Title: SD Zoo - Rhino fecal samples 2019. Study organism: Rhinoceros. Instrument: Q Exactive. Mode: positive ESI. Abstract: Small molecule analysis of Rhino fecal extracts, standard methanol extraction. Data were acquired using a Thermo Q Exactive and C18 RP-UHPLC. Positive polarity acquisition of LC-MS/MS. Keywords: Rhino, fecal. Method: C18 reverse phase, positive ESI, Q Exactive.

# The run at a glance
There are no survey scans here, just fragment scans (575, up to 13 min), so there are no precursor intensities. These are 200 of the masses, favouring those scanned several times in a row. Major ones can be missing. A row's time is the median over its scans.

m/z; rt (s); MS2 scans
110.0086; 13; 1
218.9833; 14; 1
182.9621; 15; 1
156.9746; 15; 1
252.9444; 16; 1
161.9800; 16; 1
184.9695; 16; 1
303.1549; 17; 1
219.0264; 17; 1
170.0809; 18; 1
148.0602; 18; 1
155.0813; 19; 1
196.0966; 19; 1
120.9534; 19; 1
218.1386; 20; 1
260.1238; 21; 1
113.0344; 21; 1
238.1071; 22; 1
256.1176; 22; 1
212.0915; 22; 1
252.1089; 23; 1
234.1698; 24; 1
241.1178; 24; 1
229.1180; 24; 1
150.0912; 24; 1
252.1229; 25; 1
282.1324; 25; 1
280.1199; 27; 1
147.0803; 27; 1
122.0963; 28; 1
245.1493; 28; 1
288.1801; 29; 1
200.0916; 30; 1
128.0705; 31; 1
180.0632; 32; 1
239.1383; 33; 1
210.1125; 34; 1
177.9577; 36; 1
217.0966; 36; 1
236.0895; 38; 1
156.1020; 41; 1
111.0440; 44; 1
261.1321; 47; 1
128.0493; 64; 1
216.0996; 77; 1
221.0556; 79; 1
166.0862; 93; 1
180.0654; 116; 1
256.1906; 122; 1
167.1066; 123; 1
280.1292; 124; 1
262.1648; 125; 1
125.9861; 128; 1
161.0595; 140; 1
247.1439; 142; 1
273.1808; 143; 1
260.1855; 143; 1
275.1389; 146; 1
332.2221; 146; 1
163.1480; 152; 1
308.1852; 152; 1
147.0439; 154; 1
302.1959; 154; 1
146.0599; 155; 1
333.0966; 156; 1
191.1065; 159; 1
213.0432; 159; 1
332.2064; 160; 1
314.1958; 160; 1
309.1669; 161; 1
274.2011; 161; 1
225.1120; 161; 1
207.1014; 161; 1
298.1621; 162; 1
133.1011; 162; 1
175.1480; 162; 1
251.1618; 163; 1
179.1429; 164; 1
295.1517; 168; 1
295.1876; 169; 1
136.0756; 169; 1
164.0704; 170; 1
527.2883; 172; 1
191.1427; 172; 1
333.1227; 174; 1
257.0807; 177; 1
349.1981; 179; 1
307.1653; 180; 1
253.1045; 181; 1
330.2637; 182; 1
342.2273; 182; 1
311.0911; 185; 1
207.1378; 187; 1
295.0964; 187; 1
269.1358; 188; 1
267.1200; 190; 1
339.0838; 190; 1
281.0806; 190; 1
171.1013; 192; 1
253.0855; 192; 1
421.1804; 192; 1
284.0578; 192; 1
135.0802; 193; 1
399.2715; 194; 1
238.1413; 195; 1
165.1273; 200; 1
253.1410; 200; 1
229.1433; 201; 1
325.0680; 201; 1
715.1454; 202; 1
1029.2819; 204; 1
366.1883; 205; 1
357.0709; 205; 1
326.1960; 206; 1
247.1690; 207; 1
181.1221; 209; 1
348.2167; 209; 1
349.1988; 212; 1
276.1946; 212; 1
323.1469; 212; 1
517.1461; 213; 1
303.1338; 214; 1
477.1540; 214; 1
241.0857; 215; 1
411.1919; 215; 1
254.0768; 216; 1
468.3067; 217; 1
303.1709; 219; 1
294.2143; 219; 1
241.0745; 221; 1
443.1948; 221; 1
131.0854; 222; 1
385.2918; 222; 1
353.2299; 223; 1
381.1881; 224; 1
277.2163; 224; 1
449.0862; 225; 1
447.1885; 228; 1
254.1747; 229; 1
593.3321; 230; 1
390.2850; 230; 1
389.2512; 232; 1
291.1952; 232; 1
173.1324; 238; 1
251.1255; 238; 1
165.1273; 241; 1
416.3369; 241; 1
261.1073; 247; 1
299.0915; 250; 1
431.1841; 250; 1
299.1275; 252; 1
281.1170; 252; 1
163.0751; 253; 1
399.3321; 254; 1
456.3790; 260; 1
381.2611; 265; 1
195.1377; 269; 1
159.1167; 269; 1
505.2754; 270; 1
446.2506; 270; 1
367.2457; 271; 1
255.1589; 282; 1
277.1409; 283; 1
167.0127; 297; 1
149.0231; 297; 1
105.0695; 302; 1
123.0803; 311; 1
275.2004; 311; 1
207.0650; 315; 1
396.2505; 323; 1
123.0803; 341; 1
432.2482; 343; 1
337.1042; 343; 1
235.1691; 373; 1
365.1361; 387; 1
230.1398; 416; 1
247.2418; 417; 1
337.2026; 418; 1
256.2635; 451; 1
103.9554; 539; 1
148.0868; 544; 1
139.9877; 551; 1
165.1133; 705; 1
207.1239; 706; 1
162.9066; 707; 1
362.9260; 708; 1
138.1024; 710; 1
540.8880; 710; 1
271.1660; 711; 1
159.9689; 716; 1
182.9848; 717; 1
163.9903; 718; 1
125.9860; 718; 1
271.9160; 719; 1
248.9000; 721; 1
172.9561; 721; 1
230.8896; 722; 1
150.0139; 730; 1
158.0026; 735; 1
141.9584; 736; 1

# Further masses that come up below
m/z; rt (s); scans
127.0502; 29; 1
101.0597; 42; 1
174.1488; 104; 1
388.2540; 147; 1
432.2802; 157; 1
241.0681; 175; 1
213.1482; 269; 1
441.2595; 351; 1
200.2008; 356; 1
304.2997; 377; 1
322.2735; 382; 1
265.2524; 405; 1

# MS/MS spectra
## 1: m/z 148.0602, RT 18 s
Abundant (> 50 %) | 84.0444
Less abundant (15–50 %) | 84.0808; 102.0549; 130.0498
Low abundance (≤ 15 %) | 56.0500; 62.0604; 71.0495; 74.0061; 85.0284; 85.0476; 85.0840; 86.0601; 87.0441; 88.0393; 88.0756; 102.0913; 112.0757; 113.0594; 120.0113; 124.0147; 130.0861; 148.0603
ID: Formula C5H9NO4, ion [M+H]+. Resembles glutamic acid (NC(CCC(=O)O)C(=O)O) but not peak for peak; possibly an isomer.
Fragment ions: 56.0500 C3H6N+ (loss of C2H4O4); 84.0444 C4H6NO+ (loss of CH2O2 + H2O); 85.0284 C4H5O2+ (loss of CH5NO2); 102.0549 C4H8NO2+ (loss of CH2O2); 130.0498 C5H8NO3+ (loss of H2O); 148.0603 C5H10NO4+ (precursor)

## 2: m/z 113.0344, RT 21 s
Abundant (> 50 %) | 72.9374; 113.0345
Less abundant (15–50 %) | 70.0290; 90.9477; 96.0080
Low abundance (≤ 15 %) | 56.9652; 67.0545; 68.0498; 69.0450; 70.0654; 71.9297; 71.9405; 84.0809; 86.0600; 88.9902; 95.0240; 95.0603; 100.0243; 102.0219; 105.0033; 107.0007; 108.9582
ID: Likely Uracil, O=c1cc[nH]c(=O)[nH]1 (C4H4N2O2, [M+H]+).

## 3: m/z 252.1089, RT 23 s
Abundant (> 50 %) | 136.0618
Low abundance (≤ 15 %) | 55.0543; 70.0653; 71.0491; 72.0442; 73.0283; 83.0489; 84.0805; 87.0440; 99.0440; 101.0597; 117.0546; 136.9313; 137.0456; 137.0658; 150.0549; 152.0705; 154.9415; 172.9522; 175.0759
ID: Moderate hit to Deoxyadenosine, Nc1ncnc2c1ncn2C1CC(O)C(CO)O1; C10H13N5O3 as [M+H]+. The formula is firmer than the structure.
Fragment ions: 71.0491 C4H7O+ (loss of C6H7N5O2); 73.0283 C3H5O2+ (loss of C7H9N5O); 99.0440 C5H7O2+ (loss of C5H7N5O); 117.0546 C5H9O3+ (loss of C5H5N5); 136.0618 C5H6N5+ (loss of C5H8O3)

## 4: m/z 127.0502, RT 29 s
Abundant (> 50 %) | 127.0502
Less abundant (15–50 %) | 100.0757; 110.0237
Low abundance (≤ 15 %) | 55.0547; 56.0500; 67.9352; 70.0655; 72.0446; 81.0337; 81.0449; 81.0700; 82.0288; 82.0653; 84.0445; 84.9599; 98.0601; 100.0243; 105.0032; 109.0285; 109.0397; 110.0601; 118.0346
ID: Likely Thymine, Cc1cnc(O)nc1O (C5H6N2O2, [M+H]+). Class: Diazines.
Candidates for C5H6N2O2 [M+H]+, with the chance of each: Thymine, Cc1cnc(O)nc1O 0.85; something else 0.15
Fragment ions: 55.0547 C4H7+ (loss of CN2O2); 56.0500 C3H6N+ (loss of C2HNO2); 72.0446 C3H6NO+ (loss of C2HNO); 81.0449 C4H5N2+ (loss of CH2O2); 82.0288 C4H4NO+ (loss of CH3NO); 84.0445 C4H6NO+ (loss of HNCO); 109.0397 C5H5N2O+ (loss of H2O); 110.0237 C5H4NO2+ (loss of NH3); 127.0502 C5H7N2O2+ (precursor)

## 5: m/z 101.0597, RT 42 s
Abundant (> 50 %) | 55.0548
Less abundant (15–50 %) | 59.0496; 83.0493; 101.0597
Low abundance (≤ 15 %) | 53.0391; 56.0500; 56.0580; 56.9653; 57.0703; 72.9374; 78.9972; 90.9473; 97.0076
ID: Tentatively 5-valerolactone, O=C1CCCCO1 or a related isomer (C5H8O2, [M+H]+).
Candidates for C5H8O2 [M+H]+, with the chance of each: 5-valerolactone, O=C1CCCCO1 0.32; Gamma-Valerolactone, CC1CCC(=O)O1 0.05; something else 0.63
Fragment ions: 55.0548 C4H7+ (loss of CH2O2); 59.0496 C3H7O+ (loss of C2H2O); 83.0493 C5H7O+ (loss of H2O); 101.0597 C5H9O2+ (precursor)

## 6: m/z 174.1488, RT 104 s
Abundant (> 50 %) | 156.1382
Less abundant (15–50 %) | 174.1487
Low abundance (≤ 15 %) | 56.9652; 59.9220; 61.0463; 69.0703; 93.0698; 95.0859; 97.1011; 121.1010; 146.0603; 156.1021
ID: [M+H]+ of C9H19NO2; best candidate, uncertain: 9-aminononanoic acid, NCCCCCCCCC(=O)O.
Candidates for C9H19NO2 [M+H]+, with the chance of each: 9-aminononanoic acid, NCCCCCCCCC(=O)O 0.65; something else 0.35
Fragment ions: 69.0703 C5H9+ (loss of C4H11NO2); 93.0698 C7H9+; 95.0859 C7H11+; 97.1011 C7H13+ (loss of C2H7NO2); 121.1010 C9H13+ (loss of 2 H2O + NH3); 156.1382 C9H18NO+ (loss of H2O); 174.1487 C9H20NO2+ (precursor)

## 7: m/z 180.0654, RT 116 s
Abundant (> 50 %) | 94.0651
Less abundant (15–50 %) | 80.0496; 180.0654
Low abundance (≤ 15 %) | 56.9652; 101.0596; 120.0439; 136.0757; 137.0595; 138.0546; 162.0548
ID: Neutral formula C9H9NO3 ([M+H]+); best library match 4-Acetamidobenzoic acid, SMILES CC(=O)Nc1ccc(C(=O)O)cc1.
Fragment ions: 94.0651 C6H8N+ (loss of C3H2O3); 120.0439 C7H6NO+ (loss of C2H4O2); 136.0757 C8H10NO+ (loss of CO2); 138.0546 C7H8NO2+ (loss of C2H2O); 162.0548 C9H8NO2+ (loss of H2O); 180.0654 C9H10NO3+ (precursor)

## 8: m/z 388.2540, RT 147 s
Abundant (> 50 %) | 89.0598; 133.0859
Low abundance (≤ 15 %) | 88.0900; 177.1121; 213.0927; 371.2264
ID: Likely Octaethylene glycol, OCCOCCOCCOCCOCCOCCOCCOCCO (C16H34O9, [M+NH4]+).
Candidates for C16H34O9 [M+NH4]+, with the chance of each: Octaethylene glycol, OCCOCCOCCOCCOCCOCCOCCOCCO 0.89; something else 0.11
Fragment ions: 89.0598 C4H9O2+; 133.0859 C6H13O3+; 177.1121 C8H17O4+; 371.2264 C16H35O9+ (loss of NH3)

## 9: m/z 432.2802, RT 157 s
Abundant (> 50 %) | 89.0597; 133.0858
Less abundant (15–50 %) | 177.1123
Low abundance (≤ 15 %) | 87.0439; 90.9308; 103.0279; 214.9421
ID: Likely Nonaethylene glycol, OCCOCCOCCOCCOCCOCCOCCOCCOCCO (C18H38O10, [M+NH4]+).
Candidates for C18H38O10 [M+NH4]+, with the chance of each: Nonaethylene glycol, OCCOCCOCCOCCOCCOCCOCCOCCOCCO 0.86; something else 0.14
Fragment ions: 87.0439 C4H7O2+; 89.0597 C4H9O2+; 133.0858 C6H13O3+; 177.1123 C8H17O4+

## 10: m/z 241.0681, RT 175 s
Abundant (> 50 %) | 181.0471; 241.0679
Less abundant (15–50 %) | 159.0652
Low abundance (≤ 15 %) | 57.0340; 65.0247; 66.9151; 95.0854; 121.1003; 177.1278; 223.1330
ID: C9H14O6, seen as [M+Na]+; assigned to triacetin, CC(=O)OCC(COC(C)=O)OC(C)=O.
Candidates for C9H14O6 [M+Na]+, with the chance of each: triacetin, CC(=O)OCC(COC(C)=O)OC(C)=O 0.93; something else 0.07
Fragment ions: 159.0652 C7H11O4+ (loss of C2H3NaO2); 181.0471 C7H10NaO4+ (loss of C2H4O2); 241.0679 C9H14NaO6+ (precursor)

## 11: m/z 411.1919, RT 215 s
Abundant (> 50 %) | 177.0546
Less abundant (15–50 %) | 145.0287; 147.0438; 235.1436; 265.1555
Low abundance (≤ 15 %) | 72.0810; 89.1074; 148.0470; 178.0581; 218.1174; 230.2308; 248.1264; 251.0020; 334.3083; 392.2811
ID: Likely COc1cc(C=CC(=O)NCCCCNC(=O)C=Cc2ccc(O)cc2)ccc1O (C23H26N2O5, [M+H]+).
Candidates for C23H26N2O5 [M+H]+, with the chance of each: COc1cc(C=CC(=O)NCCCCNC(=O)C=Cc2ccc(O)cc2)ccc1O 0.72; Coumaroyl feruloylputrescine, COc1cc(C=CC(=O)N(CCCCN)C(=O)C=Cc2ccc(O)cc2)ccc1O 0.04; something else 0.24
Fragment ions: 72.0810 C4H10N+; 89.1074 C4H13N2+; 145.0287 C9H5O2+; 147.0438 C9H7O2+ coumaroyl acylium; 177.0546 C10H9O3+ feruloyl acylium; 218.1174 C13H16NO2+ (loss of C10H11NO3); 235.1436 C13H19N2O2+ (loss of C10H8O3); 265.1555 C14H21N2O3+ (loss of C9H6O2)

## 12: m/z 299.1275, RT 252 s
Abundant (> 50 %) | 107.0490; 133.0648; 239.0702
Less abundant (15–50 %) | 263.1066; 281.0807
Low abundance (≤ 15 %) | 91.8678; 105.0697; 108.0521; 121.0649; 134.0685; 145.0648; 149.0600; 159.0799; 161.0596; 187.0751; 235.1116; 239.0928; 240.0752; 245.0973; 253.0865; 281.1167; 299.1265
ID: Tentative: Enterolactone (C18H18O4, [M+H]+), O=C1OCC(Cc2cccc(O)c2)C1Cc1cccc(O)c1, or a close isomer.
Fragment ions: 105.0697 C8H9+ (loss of C10H10O4); 107.0490 C7H7O+ (loss of C11H12O3); 121.0649 C8H9O+ (loss of C10H10O3); 133.0648 C9H9O+ (loss of C9H10O3); 145.0648 C10H9O+ (loss of C8H10O3); 149.0600 C9H9O2+ (loss of C9H10O2); 159.0799 C11H11O+ (loss of C7H8O3); 161.0596 C10H9O2+ (loss of C8H10O2); 187.0751 C12H11O2+ (loss of C6H8O2); 235.1116 C17H15O+ (loss of CH2O2 + H2O); 263.1066 C18H15O2+ (loss of 2 H2O); 281.1167 C18H17O3+ (loss of H2O); 299.1265 C18H19O4+ (precursor)

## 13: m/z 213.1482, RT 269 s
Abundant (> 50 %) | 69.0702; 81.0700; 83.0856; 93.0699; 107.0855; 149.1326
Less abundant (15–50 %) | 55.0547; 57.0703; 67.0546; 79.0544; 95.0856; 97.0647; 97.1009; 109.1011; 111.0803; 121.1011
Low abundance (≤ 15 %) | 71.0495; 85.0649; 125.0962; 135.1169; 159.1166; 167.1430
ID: Neutral formula C12H22O4 ([M+H-H2O]+); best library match Dodecanedioic acid, SMILES O=C(O)CCCCCCCCCCC(=O)O. In shorthand, FA 12:1;O2. Branching and double-bond position are not determined by this spectrum.
Fragment ions: 55.0547 C4H7+ (loss of C8H14O3); 57.0703 C4H9+ (loss of C8H12O3); 67.0546 C5H7+ (loss of C7H14O3); 69.0702 C5H9+ (loss of C7H12O3); 71.0495 C4H7O+ (loss of C8H14O2); 79.0544 C6H7+ (loss of C6H14O3); 81.0700 C6H9+ (loss of C6H12O3); 83.0856 C6H11+ (loss of C6H10O3); 85.0649 C5H9O+ (loss of C7H12O2); 93.0699 C7H9+ (loss of C5H12O3); 95.0856 C7H11+ (loss of C5H10O3); 97.0647 C6H9O+ (loss of C6H12O2); 97.1009 C7H13+ (loss of C5H8O3); 107.0855 C8H11+ (loss of C4H10O3); 109.1011 C8H13+ (loss of C4H8O3); 111.0803 C7H11O+ (loss of C5H10O2); 121.1011 C9H13+ (loss of C3H8O3); 125.0962 C8H13O+ (loss of C4H8O2); 135.1169 C10H15+ (loss of C2H6O3); 149.1326 C11H17+ (loss of CH2O2 + H2O); 159.1166 C12H15+ (loss of 3 H2O); 167.1430 C11H19O+ (loss of CH2O2)

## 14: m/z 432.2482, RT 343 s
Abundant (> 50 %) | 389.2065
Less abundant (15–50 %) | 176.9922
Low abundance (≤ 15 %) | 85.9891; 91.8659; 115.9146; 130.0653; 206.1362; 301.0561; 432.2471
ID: Likely the lipid LPE O-14:1 (C19H40NO6P, [M+Na]+).
Fragment ions: 130.0653 C9H8N+; 176.9922 C3H7NaO5P+; 389.2065 C17H35NaO6P+ (loss of C2H5N); 432.2471 C19H40NNaO6P+ (precursor)

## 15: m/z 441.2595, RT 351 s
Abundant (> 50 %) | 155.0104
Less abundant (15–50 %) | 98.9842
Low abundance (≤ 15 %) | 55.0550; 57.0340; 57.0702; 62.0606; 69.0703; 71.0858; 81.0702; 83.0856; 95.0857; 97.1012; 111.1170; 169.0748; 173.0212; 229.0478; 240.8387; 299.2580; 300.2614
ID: Tentatively the lipid LPG O-14:1 (C20H41O8P, [M+H]+).
Fragment ions: 57.0340 C3H5O+; 57.0702 C4H9+; 69.0703 C5H9+; 81.0702 C6H9+; 83.0856 C6H11+; 95.0857 C7H11+; 97.1012 C7H13+; 98.9842 H4O4P+; 155.0104 C3H8O5P+; 173.0212 C3H10O6P+; 229.0478 C6H14O7P+; 299.2580 C18H35O3+ (loss of C2H7O5P)

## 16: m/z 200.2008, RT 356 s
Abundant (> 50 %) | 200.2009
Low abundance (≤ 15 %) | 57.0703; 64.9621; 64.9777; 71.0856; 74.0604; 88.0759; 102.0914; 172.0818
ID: [M+H]+ of C12H25NO; probably Dodecanamide, CCCCCCCCCCCC(N)=O or a near isomer.
Fragment ions: 57.0703 C4H9+ (loss of C8H17NO); 71.0856 C5H11+ (loss of C7H15NO); 74.0604 C3H8NO+ (loss of C9H18); 88.0759 C4H10NO+ (loss of C8H16); 102.0914 C5H12NO+ (loss of C7H14); 200.2009 C12H26NO+ (precursor)

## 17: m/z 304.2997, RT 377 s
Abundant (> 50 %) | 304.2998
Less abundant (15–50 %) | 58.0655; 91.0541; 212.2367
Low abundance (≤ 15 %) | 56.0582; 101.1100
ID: Benzododecinium, CCCCCCCCCCCC[N+](C)(C)Cc1ccccc1 or a close isomer (C21H38N, [M]+).
Fragment ions: 58.0655 C3H8N+; 91.0541 C7H7+; 212.2367 C14H30N+ (loss of C7H8); 304.2998 C21H38N+ (precursor)

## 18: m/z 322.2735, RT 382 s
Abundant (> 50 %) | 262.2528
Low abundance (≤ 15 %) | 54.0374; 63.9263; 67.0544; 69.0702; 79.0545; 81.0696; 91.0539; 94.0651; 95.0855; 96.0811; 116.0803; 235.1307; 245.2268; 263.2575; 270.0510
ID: Tentatively the lipid Cer 20:2;O2 (C20H37NO3, [M+H-H2O]+).
Fragment ions: 67.0544 C5H7+; 69.0702 C5H9+; 79.0545 C6H7+; 81.0696 C6H9+; 91.0539 C7H7+; 94.0651 C6H8N+; 95.0855 C7H11+; 96.0811 C6H10N+; 245.2268 C18H29+ (loss of C2H7NO2); 262.2528 C18H32N+ (loss of C2H4O2)

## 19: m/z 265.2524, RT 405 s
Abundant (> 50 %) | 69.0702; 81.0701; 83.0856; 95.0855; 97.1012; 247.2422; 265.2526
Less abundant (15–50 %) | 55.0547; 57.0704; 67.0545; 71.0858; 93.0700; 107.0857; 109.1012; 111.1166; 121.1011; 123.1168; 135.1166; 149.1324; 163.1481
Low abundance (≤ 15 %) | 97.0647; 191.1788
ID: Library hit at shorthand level: FA 18:1 | C18H34O2 | [M+H-H2O]+. The chain is known only by its carbons and double bonds.
Fragment ions: 55.0547 C4H7+; 57.0704 C4H9+; 67.0545 C5H7+ (loss of C13H26O); 69.0702 C5H9+ (loss of C13H24O); 71.0858 C5H11+ (loss of C13H22O); 81.0701 C6H9+ (loss of C12H24O); 83.0856 C6H11+ (loss of C12H22O); 93.0700 C7H9+ (loss of C11H24O); 95.0855 C7H11+ (loss of C11H22O); 97.0647 C6H9O+ (loss of C12H24); 97.1012 C7H13+ (loss of C11H20O); 107.0857 C8H11+ (loss of C10H22O); 109.1012 C8H13+ (loss of C10H20O); 111.1166 C8H15+ (loss of C10H18O); 121.1011 C9H13+ (loss of C9H20O); 123.1168 C9H15+ (loss of C9H18O); 135.1166 C10H15+ (loss of C8H18O); 149.1324 C11H17+ (loss of C7H16O); 163.1481 C12H19+ (loss of C6H14O); 191.1788 C14H23+ (loss of C4H10O); 247.2422 C18H31+ (loss of H2O); 265.2526 C18H33O+ (precursor)

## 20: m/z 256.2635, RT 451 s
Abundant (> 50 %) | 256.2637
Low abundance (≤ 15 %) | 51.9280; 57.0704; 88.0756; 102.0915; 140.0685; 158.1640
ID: [M+H]+ of C16H33NO; probably Palmitamide, CCCCCCCCCCCCCCCC(N)=O or a near isomer.
Fragment ions: 57.0704 C4H9+ (loss of C12H25NO); 88.0756 C4H10NO+ (loss of C12H24); 102.0915 C5H12NO+ (loss of C11H22); 256.2637 C16H34NO+ (precursor)

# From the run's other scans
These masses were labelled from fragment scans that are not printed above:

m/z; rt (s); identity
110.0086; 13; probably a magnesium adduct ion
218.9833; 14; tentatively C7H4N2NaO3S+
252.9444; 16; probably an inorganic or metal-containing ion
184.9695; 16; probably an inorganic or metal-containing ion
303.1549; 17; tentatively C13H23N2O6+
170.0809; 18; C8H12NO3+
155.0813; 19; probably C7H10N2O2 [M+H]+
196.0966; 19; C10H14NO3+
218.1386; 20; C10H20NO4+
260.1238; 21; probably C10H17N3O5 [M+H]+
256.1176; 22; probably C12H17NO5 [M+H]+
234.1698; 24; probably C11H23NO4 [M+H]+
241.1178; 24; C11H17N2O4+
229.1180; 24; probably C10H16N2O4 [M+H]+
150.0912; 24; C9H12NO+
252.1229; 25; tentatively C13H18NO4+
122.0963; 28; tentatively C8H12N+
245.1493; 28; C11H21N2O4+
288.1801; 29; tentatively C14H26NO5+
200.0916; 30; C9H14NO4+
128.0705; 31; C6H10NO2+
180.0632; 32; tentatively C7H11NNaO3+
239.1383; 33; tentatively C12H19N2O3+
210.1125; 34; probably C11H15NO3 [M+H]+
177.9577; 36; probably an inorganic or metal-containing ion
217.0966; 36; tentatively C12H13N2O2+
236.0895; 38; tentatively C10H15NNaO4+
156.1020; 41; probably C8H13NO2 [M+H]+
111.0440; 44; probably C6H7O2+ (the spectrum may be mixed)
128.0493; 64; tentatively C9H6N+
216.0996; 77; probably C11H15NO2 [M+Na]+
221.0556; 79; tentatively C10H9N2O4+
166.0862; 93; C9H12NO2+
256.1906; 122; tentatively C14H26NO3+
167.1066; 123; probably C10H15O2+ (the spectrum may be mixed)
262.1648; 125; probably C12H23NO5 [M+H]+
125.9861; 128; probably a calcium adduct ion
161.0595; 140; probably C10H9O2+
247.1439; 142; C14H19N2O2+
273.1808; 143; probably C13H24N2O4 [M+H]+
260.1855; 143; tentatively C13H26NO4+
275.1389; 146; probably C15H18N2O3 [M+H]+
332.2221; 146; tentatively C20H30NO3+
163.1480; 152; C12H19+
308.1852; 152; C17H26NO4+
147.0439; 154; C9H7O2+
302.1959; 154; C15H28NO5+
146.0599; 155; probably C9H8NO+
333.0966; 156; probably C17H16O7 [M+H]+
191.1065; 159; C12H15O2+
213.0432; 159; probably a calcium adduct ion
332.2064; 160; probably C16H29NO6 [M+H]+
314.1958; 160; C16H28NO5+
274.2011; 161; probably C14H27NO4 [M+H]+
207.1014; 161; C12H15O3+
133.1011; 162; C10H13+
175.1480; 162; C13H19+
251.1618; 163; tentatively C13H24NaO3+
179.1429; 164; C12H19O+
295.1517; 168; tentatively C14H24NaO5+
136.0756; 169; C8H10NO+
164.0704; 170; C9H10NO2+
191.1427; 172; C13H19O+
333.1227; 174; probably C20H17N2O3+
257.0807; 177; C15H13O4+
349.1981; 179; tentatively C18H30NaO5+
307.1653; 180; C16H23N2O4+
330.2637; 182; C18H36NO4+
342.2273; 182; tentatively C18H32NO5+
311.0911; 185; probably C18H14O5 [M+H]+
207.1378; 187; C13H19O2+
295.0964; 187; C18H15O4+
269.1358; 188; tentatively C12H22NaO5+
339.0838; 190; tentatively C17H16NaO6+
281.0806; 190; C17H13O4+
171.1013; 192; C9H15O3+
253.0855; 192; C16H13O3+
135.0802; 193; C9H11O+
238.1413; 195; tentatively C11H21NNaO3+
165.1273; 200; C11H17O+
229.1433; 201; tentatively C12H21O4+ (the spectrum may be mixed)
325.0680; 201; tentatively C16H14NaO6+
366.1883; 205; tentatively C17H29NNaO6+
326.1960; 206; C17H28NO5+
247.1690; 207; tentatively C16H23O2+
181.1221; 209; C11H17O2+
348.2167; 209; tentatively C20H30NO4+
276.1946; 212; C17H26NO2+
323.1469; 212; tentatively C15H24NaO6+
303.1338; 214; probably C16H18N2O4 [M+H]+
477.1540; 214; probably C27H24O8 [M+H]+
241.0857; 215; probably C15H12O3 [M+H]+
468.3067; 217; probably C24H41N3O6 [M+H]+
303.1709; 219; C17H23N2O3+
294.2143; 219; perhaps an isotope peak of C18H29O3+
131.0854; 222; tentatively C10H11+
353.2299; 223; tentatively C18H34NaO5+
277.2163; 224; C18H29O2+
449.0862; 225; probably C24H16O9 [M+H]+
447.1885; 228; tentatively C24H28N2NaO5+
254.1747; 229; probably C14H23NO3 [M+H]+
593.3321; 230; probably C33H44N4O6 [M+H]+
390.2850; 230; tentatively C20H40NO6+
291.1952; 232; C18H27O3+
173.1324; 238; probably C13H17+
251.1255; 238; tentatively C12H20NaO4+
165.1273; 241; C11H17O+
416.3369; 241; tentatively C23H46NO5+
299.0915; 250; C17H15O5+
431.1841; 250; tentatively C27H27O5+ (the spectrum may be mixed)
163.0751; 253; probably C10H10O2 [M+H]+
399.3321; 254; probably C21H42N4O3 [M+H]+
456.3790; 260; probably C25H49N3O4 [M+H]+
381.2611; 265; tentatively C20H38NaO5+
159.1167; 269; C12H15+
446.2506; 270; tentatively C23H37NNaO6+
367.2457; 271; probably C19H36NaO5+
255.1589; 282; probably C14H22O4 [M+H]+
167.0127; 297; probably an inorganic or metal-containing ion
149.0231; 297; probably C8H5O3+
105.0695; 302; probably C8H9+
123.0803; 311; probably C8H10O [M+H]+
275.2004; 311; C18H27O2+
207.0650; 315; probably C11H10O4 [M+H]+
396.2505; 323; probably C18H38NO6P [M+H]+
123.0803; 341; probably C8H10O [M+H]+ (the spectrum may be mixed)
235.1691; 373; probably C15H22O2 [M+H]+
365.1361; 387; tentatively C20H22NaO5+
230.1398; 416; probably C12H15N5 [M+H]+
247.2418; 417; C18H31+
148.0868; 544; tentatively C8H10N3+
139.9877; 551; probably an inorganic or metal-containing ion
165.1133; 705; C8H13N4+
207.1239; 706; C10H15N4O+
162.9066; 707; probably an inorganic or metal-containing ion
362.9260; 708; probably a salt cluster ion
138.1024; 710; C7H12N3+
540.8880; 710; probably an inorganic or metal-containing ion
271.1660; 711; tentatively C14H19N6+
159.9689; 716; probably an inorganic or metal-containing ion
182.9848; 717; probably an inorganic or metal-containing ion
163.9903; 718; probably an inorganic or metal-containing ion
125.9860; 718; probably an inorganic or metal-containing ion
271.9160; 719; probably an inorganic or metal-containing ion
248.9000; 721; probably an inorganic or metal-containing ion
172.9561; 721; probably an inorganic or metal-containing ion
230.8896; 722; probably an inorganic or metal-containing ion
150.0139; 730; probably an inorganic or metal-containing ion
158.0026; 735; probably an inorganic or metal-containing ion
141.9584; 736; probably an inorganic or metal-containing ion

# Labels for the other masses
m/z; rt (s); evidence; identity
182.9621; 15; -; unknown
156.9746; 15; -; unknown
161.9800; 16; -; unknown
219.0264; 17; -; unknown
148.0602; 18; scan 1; tentatively glutamic acid or an isomer, C5H9NO4 [M+H]+
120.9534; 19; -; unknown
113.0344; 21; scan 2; likely Uracil, C4H4N2O2 [M+H]+
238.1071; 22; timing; probably [M+H-H2O]+ of the molecule that gives 256.1176 (C12H17NO5)
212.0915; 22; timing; probably [M+H-NH3]+ of the molecule that gives 229.1180 (C10H16N2O4)
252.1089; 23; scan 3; tentatively Deoxyadenosine or an isomer, C10H13N5O3 [M+H]+
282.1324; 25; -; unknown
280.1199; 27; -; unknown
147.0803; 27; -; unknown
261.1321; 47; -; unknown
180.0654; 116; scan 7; putatively 4-Acetamidobenzoic acid, C9H9NO3 [M+H]+
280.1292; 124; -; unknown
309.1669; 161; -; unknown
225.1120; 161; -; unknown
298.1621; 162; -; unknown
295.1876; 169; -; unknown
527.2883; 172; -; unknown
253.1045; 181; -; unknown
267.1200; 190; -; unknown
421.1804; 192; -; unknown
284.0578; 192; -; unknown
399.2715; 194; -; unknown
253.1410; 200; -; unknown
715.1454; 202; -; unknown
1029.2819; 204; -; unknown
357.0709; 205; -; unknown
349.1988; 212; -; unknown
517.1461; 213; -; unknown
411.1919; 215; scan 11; likely COc1cc(C=CC(=O)NCCCCNC(=O)C=Cc2ccc(O)cc2)ccc1O, C23H26N2O5 [M+H]+
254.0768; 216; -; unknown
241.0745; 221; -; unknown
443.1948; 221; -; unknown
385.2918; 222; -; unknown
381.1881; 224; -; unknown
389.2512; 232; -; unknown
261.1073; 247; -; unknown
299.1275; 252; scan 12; tentatively Enterolactone or an isomer, C18H18O4 [M+H]+
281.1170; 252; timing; probably [M+H-H2O]+ of the molecule that gives 299.1275 (tentatively Enterolactone or an isomer)
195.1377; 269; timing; probably [M+H-2H2O]+ of the molecule that gives 213.1482 (putatively Dodecanedioic acid or an isomer)
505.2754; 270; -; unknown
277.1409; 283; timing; probably [M+Na]+ of the molecule that gives 255.1589 (C14H22O4)
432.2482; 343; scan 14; likely LPE O-14:1, C19H40NO6P [M+Na]+
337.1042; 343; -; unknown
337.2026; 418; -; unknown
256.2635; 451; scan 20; likely Palmitamide or an isomer, C16H33NO [M+H]+, usually a lab contaminant
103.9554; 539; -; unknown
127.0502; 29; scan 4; likely Thymine, C5H6N2O2 [M+H]+
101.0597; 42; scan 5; tentatively 5-valerolactone or an isomer, C5H8O2 [M+H]+
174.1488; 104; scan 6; tentatively 9-aminononanoic acid, C9H19NO2 [M+H]+
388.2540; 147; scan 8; likely Octaethylene glycol, C16H34O9 [M+NH4]+, usually a lab contaminant
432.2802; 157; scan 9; likely Nonaethylene glycol, C18H38O10 [M+NH4]+, usually a lab contaminant
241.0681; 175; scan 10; triacetin, C9H14O6 [M+Na]+
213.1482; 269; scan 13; putatively Dodecanedioic acid or an isomer, C12H22O4 [M+H-H2O]+
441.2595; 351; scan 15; tentatively LPG O-14:1, C20H41O8P [M+H]+
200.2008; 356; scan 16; likely Dodecanamide or an isomer, C12H25NO [M+H]+, usually a lab contaminant
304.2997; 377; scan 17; Benzododecinium or an isomer, C21H38N [M]+, usually a lab contaminant
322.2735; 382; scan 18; tentatively Cer 20:2;O2, C20H37NO3 [M+H-H2O]+
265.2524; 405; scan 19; putatively FA 18:1, C18H34O2 [M+H-H2O]+

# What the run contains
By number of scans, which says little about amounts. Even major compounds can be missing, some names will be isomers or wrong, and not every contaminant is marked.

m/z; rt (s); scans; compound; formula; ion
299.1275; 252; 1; tentatively Enterolactone or an isomer; C18H18O4; [M+H]+
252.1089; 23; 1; tentatively Deoxyadenosine or an isomer; C10H13N5O3; [M+H]+
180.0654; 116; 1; putatively 4-Acetamidobenzoic acid; C9H9NO3; [M+H]+
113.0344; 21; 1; likely Uracil; C4H4N2O2; [M+H]+
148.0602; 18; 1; tentatively glutamic acid or an isomer; C5H9NO4; [M+H]+
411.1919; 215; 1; likely COc1cc(C=CC(=O)NCCCCNC(=O)C=Cc2ccc(O)cc2)ccc1O; C23H26N2O5; [M+H]+
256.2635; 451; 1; likely Palmitamide or an isomer, usually a lab contaminant; C16H33NO; [M+H]+
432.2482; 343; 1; likely LPE O-14:1; C19H40NO6P; [M+Na]+
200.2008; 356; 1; likely Dodecanamide or an isomer, usually a lab contaminant; C12H25NO; [M+H]+
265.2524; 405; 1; putatively FA 18:1; C18H34O2; [M+H-H2O]+
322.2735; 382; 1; tentatively Cer 20:2;O2; C20H37NO3; [M+H-H2O]+
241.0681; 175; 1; triacetin; C9H14O6; [M+Na]+
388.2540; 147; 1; likely Octaethylene glycol, usually a lab contaminant; C16H34O9; [M+NH4]+
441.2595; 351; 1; tentatively LPG O-14:1; C20H41O8P; [M+H]+
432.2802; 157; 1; likely Nonaethylene glycol, usually a lab contaminant; C18H38O10; [M+NH4]+
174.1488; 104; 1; tentatively 9-aminononanoic acid; C9H19NO2; [M+H]+
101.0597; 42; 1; tentatively 5-valerolactone or an isomer; C5H8O2; [M+H]+
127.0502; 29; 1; likely Thymine; C5H6N2O2; [M+H]+
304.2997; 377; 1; Benzododecinium or an isomer, usually a lab contaminant; C21H38N; [M]+
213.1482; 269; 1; putatively Dodecanedioic acid or an isomer; C12H22O4; [M+H-H2O]+